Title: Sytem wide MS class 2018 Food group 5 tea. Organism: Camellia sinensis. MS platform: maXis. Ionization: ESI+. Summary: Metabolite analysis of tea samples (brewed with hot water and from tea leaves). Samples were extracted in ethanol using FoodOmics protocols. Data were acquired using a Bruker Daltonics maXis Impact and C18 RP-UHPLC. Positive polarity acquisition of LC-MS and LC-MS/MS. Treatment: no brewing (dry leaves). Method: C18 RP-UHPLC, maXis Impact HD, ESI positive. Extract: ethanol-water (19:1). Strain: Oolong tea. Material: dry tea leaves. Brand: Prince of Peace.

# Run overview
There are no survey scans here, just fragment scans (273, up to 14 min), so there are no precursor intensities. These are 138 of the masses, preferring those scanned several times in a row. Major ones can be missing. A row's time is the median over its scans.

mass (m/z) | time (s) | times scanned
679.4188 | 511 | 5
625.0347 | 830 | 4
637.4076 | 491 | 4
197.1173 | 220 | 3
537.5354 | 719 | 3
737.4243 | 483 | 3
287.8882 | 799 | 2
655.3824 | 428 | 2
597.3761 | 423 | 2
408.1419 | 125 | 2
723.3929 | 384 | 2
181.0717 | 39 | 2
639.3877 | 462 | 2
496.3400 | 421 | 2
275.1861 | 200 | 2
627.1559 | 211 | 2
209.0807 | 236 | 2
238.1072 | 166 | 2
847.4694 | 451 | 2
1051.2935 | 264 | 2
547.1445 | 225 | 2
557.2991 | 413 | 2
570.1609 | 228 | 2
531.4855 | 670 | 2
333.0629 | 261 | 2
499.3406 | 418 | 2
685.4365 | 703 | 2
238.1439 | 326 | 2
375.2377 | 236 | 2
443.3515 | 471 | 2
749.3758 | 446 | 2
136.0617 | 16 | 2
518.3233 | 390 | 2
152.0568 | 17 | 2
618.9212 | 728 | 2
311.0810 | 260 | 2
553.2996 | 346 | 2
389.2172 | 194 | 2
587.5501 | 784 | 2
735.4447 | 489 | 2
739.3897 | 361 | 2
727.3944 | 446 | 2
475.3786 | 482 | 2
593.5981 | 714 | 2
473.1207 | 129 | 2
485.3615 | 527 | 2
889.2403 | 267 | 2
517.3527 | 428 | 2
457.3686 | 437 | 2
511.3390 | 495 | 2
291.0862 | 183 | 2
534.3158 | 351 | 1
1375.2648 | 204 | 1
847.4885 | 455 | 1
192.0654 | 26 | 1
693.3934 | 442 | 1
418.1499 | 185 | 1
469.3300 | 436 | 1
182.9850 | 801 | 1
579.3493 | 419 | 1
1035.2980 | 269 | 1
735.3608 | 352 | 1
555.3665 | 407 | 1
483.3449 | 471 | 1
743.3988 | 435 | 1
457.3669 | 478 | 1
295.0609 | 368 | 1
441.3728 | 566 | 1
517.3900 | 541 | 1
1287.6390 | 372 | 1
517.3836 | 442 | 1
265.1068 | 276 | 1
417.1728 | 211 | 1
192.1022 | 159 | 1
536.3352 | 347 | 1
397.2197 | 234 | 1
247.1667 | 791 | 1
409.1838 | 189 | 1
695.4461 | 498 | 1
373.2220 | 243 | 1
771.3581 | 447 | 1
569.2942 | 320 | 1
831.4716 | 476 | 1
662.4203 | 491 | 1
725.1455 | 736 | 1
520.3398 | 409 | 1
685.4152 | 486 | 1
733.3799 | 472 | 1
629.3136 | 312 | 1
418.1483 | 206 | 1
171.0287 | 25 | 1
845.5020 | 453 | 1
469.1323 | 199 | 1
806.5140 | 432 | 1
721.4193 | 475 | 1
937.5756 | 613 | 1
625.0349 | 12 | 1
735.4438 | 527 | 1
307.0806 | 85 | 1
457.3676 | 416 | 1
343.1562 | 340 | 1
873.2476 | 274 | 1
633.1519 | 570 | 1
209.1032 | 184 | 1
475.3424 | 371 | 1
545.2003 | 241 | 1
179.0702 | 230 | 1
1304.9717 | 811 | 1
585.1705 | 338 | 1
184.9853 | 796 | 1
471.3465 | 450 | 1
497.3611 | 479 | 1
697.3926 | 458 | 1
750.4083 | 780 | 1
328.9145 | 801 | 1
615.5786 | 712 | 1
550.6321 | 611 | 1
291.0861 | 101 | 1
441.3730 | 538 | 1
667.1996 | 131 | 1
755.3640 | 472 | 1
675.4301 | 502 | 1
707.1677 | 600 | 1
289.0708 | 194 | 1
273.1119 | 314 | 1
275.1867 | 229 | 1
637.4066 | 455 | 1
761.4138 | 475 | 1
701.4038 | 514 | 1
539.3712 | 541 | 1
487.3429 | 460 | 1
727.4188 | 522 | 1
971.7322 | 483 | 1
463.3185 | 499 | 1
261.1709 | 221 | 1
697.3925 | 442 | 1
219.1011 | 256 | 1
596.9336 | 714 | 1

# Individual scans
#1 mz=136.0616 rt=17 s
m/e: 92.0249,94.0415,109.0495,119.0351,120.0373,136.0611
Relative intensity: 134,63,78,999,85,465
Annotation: Neutral formula C5H5N5 ([M+H]+); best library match Adenine, SMILES Nc1ncnc2[nH]cnc12.
Annotated peaks: 92.0249 = C4H2N3+ loss of CH4N2; 119.0351 = C5H3N4+ loss of NH3; 136.0611 = C5H6N5+ precursor

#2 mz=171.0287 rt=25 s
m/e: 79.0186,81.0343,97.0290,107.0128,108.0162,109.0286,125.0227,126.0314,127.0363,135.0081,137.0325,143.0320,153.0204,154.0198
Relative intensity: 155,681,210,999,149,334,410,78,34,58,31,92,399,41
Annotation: [M+H]+ of C7H6O5; best candidate, uncertain: Gallic acid, O=C(O)c1cc(O)c(O)c(O)c1. Confidence 0.63. Likely class: Benzene and substituted derivatives.
Annotated peaks: 79.0186 = C5H3O+ loss of C2H4O4; 81.0343 = C5H5O+ loss of C2H2O4; 97.0290 = C5H5O2+ loss of C2H2O3; 109.0286 = C6H5O2+ loss of CH2O3; 125.0227 = C6H5O3+ loss of CH2O2
Structure candidates for C7H6O5 [M+H]+, most likely first: Gallic acid, O=C(O)c1cc(O)c(O)c(O)c1: 0.63; 7-oxabicyclo[4.2.0]octa-1(6),2,4-triene-4,5,8,8-tetrol, Oc1ccc2c(c1O)OC2(O)O: 0.06; something else: 0.31

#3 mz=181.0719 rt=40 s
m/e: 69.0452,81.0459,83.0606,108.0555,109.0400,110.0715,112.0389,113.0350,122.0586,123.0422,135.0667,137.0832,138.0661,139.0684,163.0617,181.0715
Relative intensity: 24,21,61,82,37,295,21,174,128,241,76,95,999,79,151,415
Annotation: C7H8N4O2, seen as [M+H]+. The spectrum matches Theobromine, Cn1cnc2c1c(=O)[nH]c(=O)n2C (MSI level 2). Regioisomers cannot be ruled out by MS2.
Annotated peaks: 69.0452 = C3H5N2+ loss of C4H4N2O2; 83.0606 = C4H7N2+ loss of C3H2N2O2; 108.0555 = C5H6N3+ loss of C2H3NO2; 109.0400 = C5H5N2O+ loss of C2H4N2O; 110.0715 = C5H8N3+ loss of C2HNO2; 113.0350 = C4H5N2O2+ loss of C3H4N2; 122.0586 = C5H6N4+•; 123.0422 = C5H5N3O+•; 135.0667 = C6H7N4+ loss of CH2O2; 138.0661 = C6H8N3O+ loss of HNCO; 163.0617 = C7H7N4O+ loss of H2O; 181.0715 = C7H9N4O2+ precursor

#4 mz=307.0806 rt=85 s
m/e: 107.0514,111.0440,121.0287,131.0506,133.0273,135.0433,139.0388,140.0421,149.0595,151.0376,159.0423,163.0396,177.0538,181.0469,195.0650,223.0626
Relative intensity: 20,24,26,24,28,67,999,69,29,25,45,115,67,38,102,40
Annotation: [M+H]+ of Epigallocatechin (C15H14O7); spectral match. c12cc(O)cc(O)c1CC(O)C(c1cc(O)c(O)c(O)c1)O2.
Annotated peaks: 111.0440 = C6H7O2+ loss of C9H8O5; 133.0273 = C8H5O2+ loss of C7H10O5; 135.0433 = C8H7O2+ loss of C7H8O5; 139.0388 = C7H7O3+ loss of C8H8O4; 149.0595 = C9H9O2+ loss of C6H6O5; 163.0396 = C9H7O3+ loss of C6H8O4; 177.0538 = C10H9O3+ loss of C5H6O4; 195.0650 = C10H11O4+ loss of C5H4O3

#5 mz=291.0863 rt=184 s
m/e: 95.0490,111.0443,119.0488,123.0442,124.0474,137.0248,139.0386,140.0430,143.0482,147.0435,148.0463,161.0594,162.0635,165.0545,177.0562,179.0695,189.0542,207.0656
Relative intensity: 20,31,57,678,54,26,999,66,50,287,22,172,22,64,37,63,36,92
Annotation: [M+H]+ of epicatechin (C15H14O6); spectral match. Oc1cc(O)c2c(c1)OC(c1ccc(O)c(O)c1)C(O)C2 The spectrum does not separate it from 3`,4,4`,5,7-Pentahydroxyflavan (Oc1cc(O)c2c(c1)OC(c1ccc(O)c(O)c1)CC2O).
Annotated peaks: 111.0443 = C6H7O2+ loss of C9H8O4; 119.0488 = C8H7O+ loss of C7H8O5; 123.0442 = C7H7O2+ loss of C8H8O4; 139.0386 = C7H7O3+ loss of C8H8O3; 143.0482 = C10H7O+ loss of C5H8O5; 147.0435 = C9H7O2+ loss of C6H8O4; 161.0594 = C10H9O2+ loss of C5H6O4; 165.0545 = C9H9O3+ loss of C6H6O3; 179.0695 = C10H11O3+ loss of C5H4O3; 189.0542 = C11H9O3+ loss of C4H6O3; 207.0656 = C11H11O4+ loss of C4H4O2

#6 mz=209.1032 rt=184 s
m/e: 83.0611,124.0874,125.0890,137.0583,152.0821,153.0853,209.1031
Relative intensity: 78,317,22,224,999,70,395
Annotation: [M+H]+ of C9H12N4O2; best candidate, uncertain: 8-methylcaffeine, Cc1nc2c(c(=O)n(C)c(=O)n2C)n1C. Confidence 0.65.
Annotated peaks: 83.0611 = C4H7N2+ loss of C5H6N2O2; 124.0874 = C6H10N3+ loss of C3H3NO2; 137.0583 = C6H7N3O+•; 152.0821 = C7H10N3O+ loss of C2H3NO; 209.1031 = C9H13N4O2+ precursor
Structure candidates for C9H12N4O2 [M+H]+, most likely first: 8-methylcaffeine, Cc1nc2c(c(=O)n(C)c(=O)n2C)n1C: 0.65; something else: 0.35

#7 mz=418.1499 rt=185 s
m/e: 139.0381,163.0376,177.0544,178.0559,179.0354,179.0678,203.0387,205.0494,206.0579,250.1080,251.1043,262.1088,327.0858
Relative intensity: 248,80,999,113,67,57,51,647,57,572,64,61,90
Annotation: Formula C21H23NO8, ion [M+H]+. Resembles N-ethyl-2-pyrrolidinone substituted flavan-3-ols (three hydroxy groups on B-ring) (CCN1C(=O)CCC1c1c(O)cc(O)c2c1OC(c1cc(O)c(O)c(O)c1)C(O)C2) but not peak for peak; possibly an isomer.
Annotated peaks: 139.0381 = C7H7O3+; 177.0544 = C10H9O3+; 205.0494 = C11H9O4+; 250.1080 = C13H16NO4+ loss of C8H8O4

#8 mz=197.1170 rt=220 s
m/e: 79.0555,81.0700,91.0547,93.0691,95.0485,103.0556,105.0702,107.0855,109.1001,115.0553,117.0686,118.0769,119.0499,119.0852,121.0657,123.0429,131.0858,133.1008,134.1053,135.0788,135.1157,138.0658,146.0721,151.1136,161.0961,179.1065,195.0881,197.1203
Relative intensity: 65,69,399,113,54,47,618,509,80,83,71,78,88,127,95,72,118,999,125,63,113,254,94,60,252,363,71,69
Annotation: Putatively Loliolide (C11H16O3, [M+H]+): CC1(C)CC(O)CC2(C)OC(=O)C=C12.
Annotated peaks: 81.0700 = C6H9+ loss of C5H8O3; 91.0547 = C7H7+ loss of C4H10O3; 93.0691 = C7H9+ loss of C4H8O3; 95.0485 = C6H7O+ loss of C5H10O2; 105.0702 = C8H9+ loss of C3H8O3; 107.0855 = C8H11+ loss of C3H6O3; 109.1001 = C8H13+ loss of C3H4O3; 119.0852 = C9H11+ loss of C2H6O3; 131.0858 = C10H11+; 133.1008 = C10H13+ loss of CH2O2 + H2O; 135.1157 = C10H15+ loss of CH2O3; 161.0961 = C11H13O+ loss of 2 H2O; 179.1065 = C11H15O2+ loss of H2O

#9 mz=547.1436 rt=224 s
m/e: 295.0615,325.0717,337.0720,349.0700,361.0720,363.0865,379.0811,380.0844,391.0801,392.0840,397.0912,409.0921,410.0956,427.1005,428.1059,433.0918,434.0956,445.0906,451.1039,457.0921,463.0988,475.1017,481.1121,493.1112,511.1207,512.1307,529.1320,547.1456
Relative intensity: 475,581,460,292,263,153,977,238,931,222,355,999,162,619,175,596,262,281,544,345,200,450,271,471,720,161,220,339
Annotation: Likely Isoschaftoside, O=c1cc(-c2ccc(O)cc2)oc2c(C3OC(CO)C(O)C(O)C3O)c(O)c(C3OCC(O)C(O)C3O)c(O)c12 or a close isomer (C26H28O14, [M+H-H2O]+). Confidence 0.81.
Annotated peaks: 325.0717 = C18H13O6+; 349.0700 = C20H13O6+ loss of C6H14O7; 363.0865 = C21H15O6+ loss of C5H12O7; 379.0811 = C21H15O7+ loss of C5H12O6; 397.0912 = C21H17O8+ loss of C5H10O5; 409.0921 = C22H17O8+ loss of C4H10O5; 427.1005 = C22H19O9+ loss of C4H8O4; 433.0918 = C24H17O8+; 445.0906 = C25H17O8+; 451.1039 = C24H19O9+; 457.0921 = C26H17O8+; 475.1017 = C26H19O9+; 481.1121 = C25H21O10+; 493.1112 = C26H21O10+ loss of 3 H2O; 511.1207 = C26H23O11+ loss of 2 H2O; 512.1307 = C26H24O11+•; 529.1320 = C26H25O12+ loss of H2O; 547.1456 = C26H27O13+ precursor

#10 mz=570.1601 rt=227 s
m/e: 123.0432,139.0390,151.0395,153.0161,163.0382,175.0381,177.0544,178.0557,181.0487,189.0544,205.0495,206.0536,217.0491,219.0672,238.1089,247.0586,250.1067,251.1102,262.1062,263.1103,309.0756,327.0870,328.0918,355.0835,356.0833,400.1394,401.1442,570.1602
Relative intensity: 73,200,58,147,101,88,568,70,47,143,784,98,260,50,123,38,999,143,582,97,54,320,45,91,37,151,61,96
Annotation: Neutral formula C28H27NO12 ([M+H]+); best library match Purines V-VIII gallate, SMILES Oc1cc(C2Oc3c(c(O)cc(O)c3C3CCC(=O)N3CC)CC2OC(=O)c2cc(O)c(O)c(O)c2)cc(O)c1O.
Annotated peaks: 139.0390 = C7H7O3+; 151.0395 = C8H7O3+; 163.0382 = C9H7O3+; 175.0381 = C10H7O3+; 177.0544 = C10H9O3+; 181.0487 = C9H9O4+; 189.0544 = C11H9O3+; 205.0495 = C11H9O4+; 217.0491 = C12H9O4+; 250.1067 = C13H16NO4+; 262.1062 = C14H16NO4+; 309.0756 = C18H13O5+; 327.0870 = C18H15O6+; 400.1394 = C21H22NO7+ loss of C7H6O5; 570.1602 = C28H28NO12+ precursor

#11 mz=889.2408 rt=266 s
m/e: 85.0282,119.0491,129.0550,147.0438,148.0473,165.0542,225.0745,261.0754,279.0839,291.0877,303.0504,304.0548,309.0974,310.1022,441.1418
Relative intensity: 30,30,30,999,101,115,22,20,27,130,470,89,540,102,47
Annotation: camelliquercetiside C, C41H44O22, [M+H]+, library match (level 2). SMILES CC1OC(OCC2OC(Oc3c(-c4ccc(O)c(O)c4)oc4cc(O)cc(O)c4c3=O)C(OC(=O)C=Cc3ccc(O)cc3)C(OC3OCC(O)C(O)C3O)C2O)C(O)C(O)C1O Stereochemistry is not determined.
Annotated peaks: 119.0491 = C8H7O+; 129.0550 = C6H9O3+; 147.0438 = C9H7O2+; 165.0542 = C9H9O3+; 225.0745 = C11H13O5+; 261.0754 = C14H13O5+; 303.0504 = C15H11O7+; 309.0974 = C15H17O7+

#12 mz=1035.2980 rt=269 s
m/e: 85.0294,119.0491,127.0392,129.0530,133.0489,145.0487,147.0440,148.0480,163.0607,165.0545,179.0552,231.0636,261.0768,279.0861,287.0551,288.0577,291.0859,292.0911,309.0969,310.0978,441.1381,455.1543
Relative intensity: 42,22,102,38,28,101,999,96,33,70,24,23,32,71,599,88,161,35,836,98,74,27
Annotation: Tentatively CC1OC(OCC2OC(Oc3c(-c4ccc(O)cc4)oc4cc(O)cc(O)c4c3=O)C(OC(=O)C=Cc3ccc(O)cc3)C(OC3OCC(O)C(O)C3O)C2O)C(O)C(OC2OC(CO)C(O)C(O)C2O)C1O or a related isomer (C47H54O26, [M+H]+). Confidence 0.53. Likely class: Flavonoids.
Annotated peaks: 127.0392 = C6H7O3+; 145.0487 = C6H9O4+; 147.0440 = C9H7O2+; 165.0545 = C9H9O3+; 279.0861 = C14H15O6+; 287.0551 = C15H11O6+; 291.0859 = C15H15O6+; 309.0969 = C15H17O7+; 441.1381 = C20H25O11+
Structure candidates for C47H54O26 [M+H]+, most likely first: CC1OC(OCC2OC(Oc3c(-c4ccc(O)cc4)oc4cc(O)cc(O)c4c3=O)C(OC(=O)C=Cc3ccc(O)cc3)C(OC3OCC(O)C(O)C3O)C2O)C(O)C(OC2OC(CO)C(O)C(O)C2O)C1O: 0.40; CC1OC(OCC2OC(Oc3c(-c4ccc(O)cc4)oc4cc(O)cc(O)c4c3=O)C(OC(=O)C=Cc3ccc(O)cc3)C(OC3OC(CO)C(O)C(O)C3O)C2O)C(O)C(OC2OCC(O)C(O)C2O)C1O (in silico): 0.04; something else: 0.56

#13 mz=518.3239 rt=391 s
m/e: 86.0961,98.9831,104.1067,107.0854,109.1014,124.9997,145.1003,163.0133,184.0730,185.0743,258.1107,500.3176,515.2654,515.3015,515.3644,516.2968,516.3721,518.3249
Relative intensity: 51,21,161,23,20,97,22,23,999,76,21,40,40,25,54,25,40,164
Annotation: LPC 18:3, C26H48NO7P, [M+H]+; lysophosphatidylcholine by its class-specific fragments. The chain is known only by its carbons and double bonds.
Annotated peaks: 86.0961 = C5H12N+; 104.1067 = C5H14NO+; 124.9997 = C2H6O4P+; 184.0730 = C5H15NO4P+; 518.3249 = C26H49NO7P+ precursor

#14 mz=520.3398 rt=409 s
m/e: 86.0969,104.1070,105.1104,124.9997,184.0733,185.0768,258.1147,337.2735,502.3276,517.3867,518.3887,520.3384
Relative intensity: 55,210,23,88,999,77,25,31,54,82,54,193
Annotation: Lipid: LPC 18:2 (C26H50NO7P, [M+H]+). Double-bond position and branching are not determined.
Annotated peaks: 86.0969 = C5H12N+; 104.1070 = C5H14NO+; 124.9997 = C2H6O4P+; 184.0733 = C5H15NO4P+; 502.3276 = C26H49NO6P+ loss of H2O; 520.3384 = C26H51NO7P+ precursor

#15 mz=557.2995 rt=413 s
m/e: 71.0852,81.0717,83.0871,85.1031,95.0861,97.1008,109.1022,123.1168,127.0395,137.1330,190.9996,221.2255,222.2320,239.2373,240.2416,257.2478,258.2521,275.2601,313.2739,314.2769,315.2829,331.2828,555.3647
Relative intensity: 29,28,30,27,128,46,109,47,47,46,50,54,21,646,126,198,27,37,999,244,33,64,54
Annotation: Tentatively the lipid SQMG 16:0 (C25H48O11S, [M+H]+). Confidence 0.66.
Annotated peaks: 95.0861 = C7H11+; 97.1008 = C7H13+; 123.1168 = C9H15+; 127.0395 = C6H7O3+; 137.1330 = C10H17+; 221.2255 = C16H29+; 239.2373 = C16H31O+; 257.2478 = C16H33O2+; 313.2739 = C19H37O3+; 331.2828 = C19H39O4+

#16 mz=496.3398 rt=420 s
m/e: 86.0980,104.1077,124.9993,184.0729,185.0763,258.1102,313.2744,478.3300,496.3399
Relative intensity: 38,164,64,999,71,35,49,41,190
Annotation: Level 3: LPC 16:0 | C24H50NO7P | [M+H]+.
Annotated peaks: 104.1077 = C5H14NO+; 124.9993 = C2H6O4P+; 184.0729 = C5H15NO4P+; 313.2744 = C19H37O3+ loss of C5H14NO4P; 478.3300 = C24H49NO6P+ loss of H2O; 496.3399 = C24H51NO7P+ precursor

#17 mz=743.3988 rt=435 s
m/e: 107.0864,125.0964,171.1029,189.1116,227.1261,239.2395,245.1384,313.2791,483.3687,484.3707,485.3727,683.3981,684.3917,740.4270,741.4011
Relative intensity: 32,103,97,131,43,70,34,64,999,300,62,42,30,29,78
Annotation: Tentatively the lipid PI 25:1;O2 (C34H63O15P, [M+H]+). Confidence 0.67.
Annotated peaks: 125.0964 = C8H13O+; 189.1116 = C9H17O4+; 483.3687 = C28H51O6+

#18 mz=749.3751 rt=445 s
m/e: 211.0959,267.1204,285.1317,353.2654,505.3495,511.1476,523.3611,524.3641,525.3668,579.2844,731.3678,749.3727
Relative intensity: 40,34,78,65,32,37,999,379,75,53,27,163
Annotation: Tentatively the lipid SQDG 25:1;O2 (C34H62O14S, [M+Na]+). This ion alone may not settle the call. Confidence 0.73.
Annotated peaks: 211.0959 = C11H15O4+; 353.2654 = C19H38NaO4+; 579.2844 = C27H47O11S+ loss of C7H15NaO3; 749.3727 = C34H62NaO14S+ precursor

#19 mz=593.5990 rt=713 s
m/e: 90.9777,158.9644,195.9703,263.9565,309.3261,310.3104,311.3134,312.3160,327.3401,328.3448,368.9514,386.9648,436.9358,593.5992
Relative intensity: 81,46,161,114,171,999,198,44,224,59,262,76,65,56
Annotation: Likely CCCCCCCCCCCCCCCCCC(=O)NCCNC(=O)CCCCCCCCCCCCCCCCC or a close isomer (C38H76N2O2, [M+H]+). Confidence 0.74. Likely class: Fatty Acyls.
Annotated peaks: 309.3261 = C20H41N2+; 310.3104 = C20H40NO+; 593.5992 = C38H77N2O2+ precursor

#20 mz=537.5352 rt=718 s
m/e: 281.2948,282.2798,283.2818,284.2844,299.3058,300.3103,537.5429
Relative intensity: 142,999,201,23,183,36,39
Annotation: Tentatively N-[2-(hexadecanoylamino)ethyl]hexadecanamide, CCCCCCCCCCCCCCCC(=O)NCCNC(=O)CCCCCCCCCCCCCCC or a related isomer (C34H68N2O2, [M+H]+). Confidence 0.68.
Annotated peaks: 281.2948 = C18H37N2+; 282.2798 = C18H36NO+; 299.3058 = C18H39N2O+

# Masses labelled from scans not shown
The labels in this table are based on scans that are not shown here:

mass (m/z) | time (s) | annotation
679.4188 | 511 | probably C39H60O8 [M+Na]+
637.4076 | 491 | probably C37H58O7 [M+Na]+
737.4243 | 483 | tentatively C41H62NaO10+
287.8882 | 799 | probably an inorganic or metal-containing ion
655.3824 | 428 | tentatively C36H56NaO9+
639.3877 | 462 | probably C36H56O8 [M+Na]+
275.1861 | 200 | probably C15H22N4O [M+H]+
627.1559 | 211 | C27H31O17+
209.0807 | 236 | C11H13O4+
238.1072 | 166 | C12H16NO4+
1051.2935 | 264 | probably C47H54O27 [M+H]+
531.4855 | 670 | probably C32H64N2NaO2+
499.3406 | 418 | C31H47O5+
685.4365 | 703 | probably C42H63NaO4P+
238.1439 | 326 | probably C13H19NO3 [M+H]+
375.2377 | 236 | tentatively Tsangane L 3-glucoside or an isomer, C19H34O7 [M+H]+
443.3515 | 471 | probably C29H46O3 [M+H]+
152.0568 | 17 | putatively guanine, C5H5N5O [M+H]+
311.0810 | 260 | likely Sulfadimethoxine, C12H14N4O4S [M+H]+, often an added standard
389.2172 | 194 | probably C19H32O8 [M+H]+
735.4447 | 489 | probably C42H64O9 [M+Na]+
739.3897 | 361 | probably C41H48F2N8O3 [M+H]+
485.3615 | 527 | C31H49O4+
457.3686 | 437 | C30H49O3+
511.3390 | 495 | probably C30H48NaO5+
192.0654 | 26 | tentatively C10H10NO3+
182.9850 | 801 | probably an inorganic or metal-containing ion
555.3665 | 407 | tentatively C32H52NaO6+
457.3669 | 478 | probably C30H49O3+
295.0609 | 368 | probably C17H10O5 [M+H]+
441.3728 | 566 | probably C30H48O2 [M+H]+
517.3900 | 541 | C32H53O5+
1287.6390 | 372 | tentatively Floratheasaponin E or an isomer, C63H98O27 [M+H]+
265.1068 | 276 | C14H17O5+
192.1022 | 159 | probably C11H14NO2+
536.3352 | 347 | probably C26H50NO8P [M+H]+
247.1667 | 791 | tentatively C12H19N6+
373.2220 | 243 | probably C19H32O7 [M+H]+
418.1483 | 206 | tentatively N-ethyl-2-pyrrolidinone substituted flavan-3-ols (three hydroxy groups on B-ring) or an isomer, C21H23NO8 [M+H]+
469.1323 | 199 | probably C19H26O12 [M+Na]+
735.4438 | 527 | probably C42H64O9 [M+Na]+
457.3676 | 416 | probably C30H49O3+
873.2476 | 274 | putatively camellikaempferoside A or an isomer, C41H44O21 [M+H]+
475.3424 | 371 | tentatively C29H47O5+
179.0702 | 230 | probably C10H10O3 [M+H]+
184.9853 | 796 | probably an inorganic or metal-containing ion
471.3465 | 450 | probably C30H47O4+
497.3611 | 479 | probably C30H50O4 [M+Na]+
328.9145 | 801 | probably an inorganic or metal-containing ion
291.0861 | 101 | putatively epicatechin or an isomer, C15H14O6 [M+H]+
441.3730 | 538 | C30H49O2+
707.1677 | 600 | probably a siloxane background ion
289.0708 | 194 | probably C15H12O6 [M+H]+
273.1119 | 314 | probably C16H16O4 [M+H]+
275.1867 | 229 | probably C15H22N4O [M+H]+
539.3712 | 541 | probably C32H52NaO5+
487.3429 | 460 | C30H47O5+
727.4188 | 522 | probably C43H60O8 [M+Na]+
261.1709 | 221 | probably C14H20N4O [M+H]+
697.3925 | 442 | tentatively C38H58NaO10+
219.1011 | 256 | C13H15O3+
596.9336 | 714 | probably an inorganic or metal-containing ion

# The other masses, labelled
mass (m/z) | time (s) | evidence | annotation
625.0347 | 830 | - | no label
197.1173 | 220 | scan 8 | putatively Loliolide, C11H16O3 [M+H]+
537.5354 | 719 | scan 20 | tentatively N-[2-(hexadecanoylamino)ethyl]hexadecanamide or an isomer, C34H68N2O2 [M+H]+, usually a lab contaminant
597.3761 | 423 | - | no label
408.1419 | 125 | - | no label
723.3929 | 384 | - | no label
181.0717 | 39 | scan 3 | putatively Theobromine, C7H8N4O2 [M+H]+
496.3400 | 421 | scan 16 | LPC 16:0, C24H50NO7P [M+H]+
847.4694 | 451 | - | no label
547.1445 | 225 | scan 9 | likely Isoschaftoside or an isomer, C26H28O14 [M+H-H2O]+
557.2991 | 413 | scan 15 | tentatively SQMG 16:0, C25H48O11S [M+H]+
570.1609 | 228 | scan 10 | putatively Purines V-VIII gallate, C28H27NO12 [M+H]+
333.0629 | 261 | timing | probably [M+Na]+ of the molecule that gives 311.0810 (likely Sulfadimethoxine), often an added standard
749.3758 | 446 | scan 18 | tentatively SQDG 25:1;O2, C34H62O14S [M+Na]+
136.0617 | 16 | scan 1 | putatively Adenine, C5H5N5 [M+H]+
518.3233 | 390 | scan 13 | LPC 18:3, C26H48NO7P [M+H]+
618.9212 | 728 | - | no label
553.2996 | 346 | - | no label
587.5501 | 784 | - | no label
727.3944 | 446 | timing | probably [M+H]+ of the molecule that gives 749.3758 (tentatively SQDG 25:1;O2)
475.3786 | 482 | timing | probably [M+H]+ of the molecule that gives 497.3611 (C30H50O4)
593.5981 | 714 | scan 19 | likely CCCCCCCCCCCCCCCCCC(=O)NCCNC(=O)CCCCCCCCCCCCCCCCC or an isomer, C38H76N2O2 [M+H]+, usually a lab contaminant
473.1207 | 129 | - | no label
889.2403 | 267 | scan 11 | putatively camelliquercetiside C or an isomer, C41H44O22 [M+H]+
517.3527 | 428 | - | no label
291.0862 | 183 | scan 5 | putatively epicatechin or an isomer, C15H14O6 [M+H]+
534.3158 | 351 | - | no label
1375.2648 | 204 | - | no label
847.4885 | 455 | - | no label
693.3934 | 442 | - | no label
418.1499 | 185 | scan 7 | tentatively N-ethyl-2-pyrrolidinone substituted flavan-3-ols (three hydroxy groups on B-ring) or an isomer, C21H23NO8 [M+H]+
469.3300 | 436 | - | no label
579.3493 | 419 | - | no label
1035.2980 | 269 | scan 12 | tentatively CC1OC(OCC2OC(Oc3c(-c4ccc(O)cc4)oc4cc(O)cc(O)c4c3=O)C(OC(=O)C=Cc3ccc(O)cc3)C(OC3OCC(O)C(O)C3O)C2O)C(O)C(OC2OC(CO)C(O)C(O)C2O)C1O or an isomer, C47H54O26 [M+H]+
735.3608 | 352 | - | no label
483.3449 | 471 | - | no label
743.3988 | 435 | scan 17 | tentatively PI 25:1;O2, C34H63O15P [M+H]+
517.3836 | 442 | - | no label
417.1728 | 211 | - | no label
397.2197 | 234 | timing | probably [M+Na]+ of the molecule that gives 375.2377 (tentatively Tsangane L 3-glucoside or an isomer)
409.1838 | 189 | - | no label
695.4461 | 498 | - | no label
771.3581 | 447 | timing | probably [M+2Na-H]+ of the molecule that gives 749.3758 (tentatively SQDG 25:1;O2)
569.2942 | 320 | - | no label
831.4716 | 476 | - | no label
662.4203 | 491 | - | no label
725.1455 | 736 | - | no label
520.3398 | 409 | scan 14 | LPC 18:2, C26H50NO7P [M+H]+
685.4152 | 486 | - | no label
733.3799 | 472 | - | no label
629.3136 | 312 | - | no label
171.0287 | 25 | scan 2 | tentatively Gallic acid, C7H6O5 [M+H]+
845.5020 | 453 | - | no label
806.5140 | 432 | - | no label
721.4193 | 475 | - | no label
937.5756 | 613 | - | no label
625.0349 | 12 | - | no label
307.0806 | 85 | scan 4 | putatively Epigallocatechin, C15H14O7 [M+H]+
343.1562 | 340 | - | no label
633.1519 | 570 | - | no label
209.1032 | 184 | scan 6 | tentatively 8-methylcaffeine, C9H12N4O2 [M+H]+
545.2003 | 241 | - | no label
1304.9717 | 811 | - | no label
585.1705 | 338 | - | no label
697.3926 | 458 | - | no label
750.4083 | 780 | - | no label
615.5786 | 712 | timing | probably [M+Na]+ of the molecule that gives 593.5981 (C38H76N2O2), usually a lab contaminant
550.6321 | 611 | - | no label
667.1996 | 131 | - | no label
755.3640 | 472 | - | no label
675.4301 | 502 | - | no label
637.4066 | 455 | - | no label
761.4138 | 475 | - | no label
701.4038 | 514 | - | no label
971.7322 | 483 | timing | probably [2M+Na]+ of the molecule that gives 497.3611 (C30H50O4)
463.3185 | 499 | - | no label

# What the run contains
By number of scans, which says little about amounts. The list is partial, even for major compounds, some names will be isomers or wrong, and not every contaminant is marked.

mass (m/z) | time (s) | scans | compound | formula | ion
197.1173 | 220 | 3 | putatively Loliolide | C11H16O3 | [M+H]+
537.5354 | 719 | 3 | tentatively N-[2-(hexadecanoylamino)ethyl]hexadecanamide or an isomer, usually a lab contaminant | C34H68N2O2 | [M+H]+
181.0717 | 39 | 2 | putatively Theobromine | C7H8N4O2 | [M+H]+
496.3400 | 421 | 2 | LPC 16:0 | C24H50NO7P | [M+H]+
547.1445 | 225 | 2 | likely Isoschaftoside or an isomer | C26H28O14 | [M+H-H2O]+
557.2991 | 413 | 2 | tentatively SQMG 16:0 | C25H48O11S | [M+H]+
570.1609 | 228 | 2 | putatively Purines V-VIII gallate | C28H27NO12 | [M+H]+
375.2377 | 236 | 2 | tentatively Tsangane L 3-glucoside or an isomer | C19H34O7 | [M+H]+
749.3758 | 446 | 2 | tentatively SQDG 25:1;O2 | C34H62O14S | [M+Na]+
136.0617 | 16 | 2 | putatively Adenine | C5H5N5 | [M+H]+
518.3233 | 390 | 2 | LPC 18:3 | C26H48NO7P | [M+H]+
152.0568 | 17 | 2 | putatively guanine | C5H5N5O | [M+H]+
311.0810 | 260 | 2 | likely Sulfadimethoxine, often an added standard | C12H14N4O4S | [M+H]+
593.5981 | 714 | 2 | likely CCCCCCCCCCCCCCCCCC(=O)NCCNC(=O)CCCCCCCCCCCCCCCCC or an isomer, usually a lab contaminant | C38H76N2O2 | [M+H]+
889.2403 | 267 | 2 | putatively camelliquercetiside C or an isomer | C41H44O22 | [M+H]+
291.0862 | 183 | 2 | putatively epicatechin or an isomer | C15H14O6 | [M+H]+
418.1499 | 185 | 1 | tentatively N-ethyl-2-pyrrolidinone substituted flavan-3-ols (three hydroxy groups on B-ring) or an isomer | C21H23NO8 | [M+H]+
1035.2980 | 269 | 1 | tentatively CC1OC(OCC2OC(Oc3c(-c4ccc(O)cc4)oc4cc(O)cc(O)c4c3=O)C(OC(=O)C=Cc3ccc(O)cc3)C(OC3OCC(O)C(O)C3O)C2O)C(O)C(OC2OC(CO)C(O)C(O)C2O)C1O or an isomer | C47H54O26 | [M+H]+
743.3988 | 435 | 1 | tentatively PI 25:1;O2 | C34H63O15P | [M+H]+
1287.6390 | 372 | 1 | tentatively Floratheasaponin E or an isomer | C63H98O27 | [M+H]+
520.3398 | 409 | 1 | LPC 18:2 | C26H50NO7P | [M+H]+
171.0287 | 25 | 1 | tentatively Gallic acid | C7H6O5 | [M+H]+
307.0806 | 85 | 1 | putatively Epigallocatechin | C15H14O7 | [M+H]+
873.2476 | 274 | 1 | putatively camellikaempferoside A or an isomer | C41H44O21 | [M+H]+
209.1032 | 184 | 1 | tentatively 8-methylcaffeine | C9H12N4O2 | [M+H]+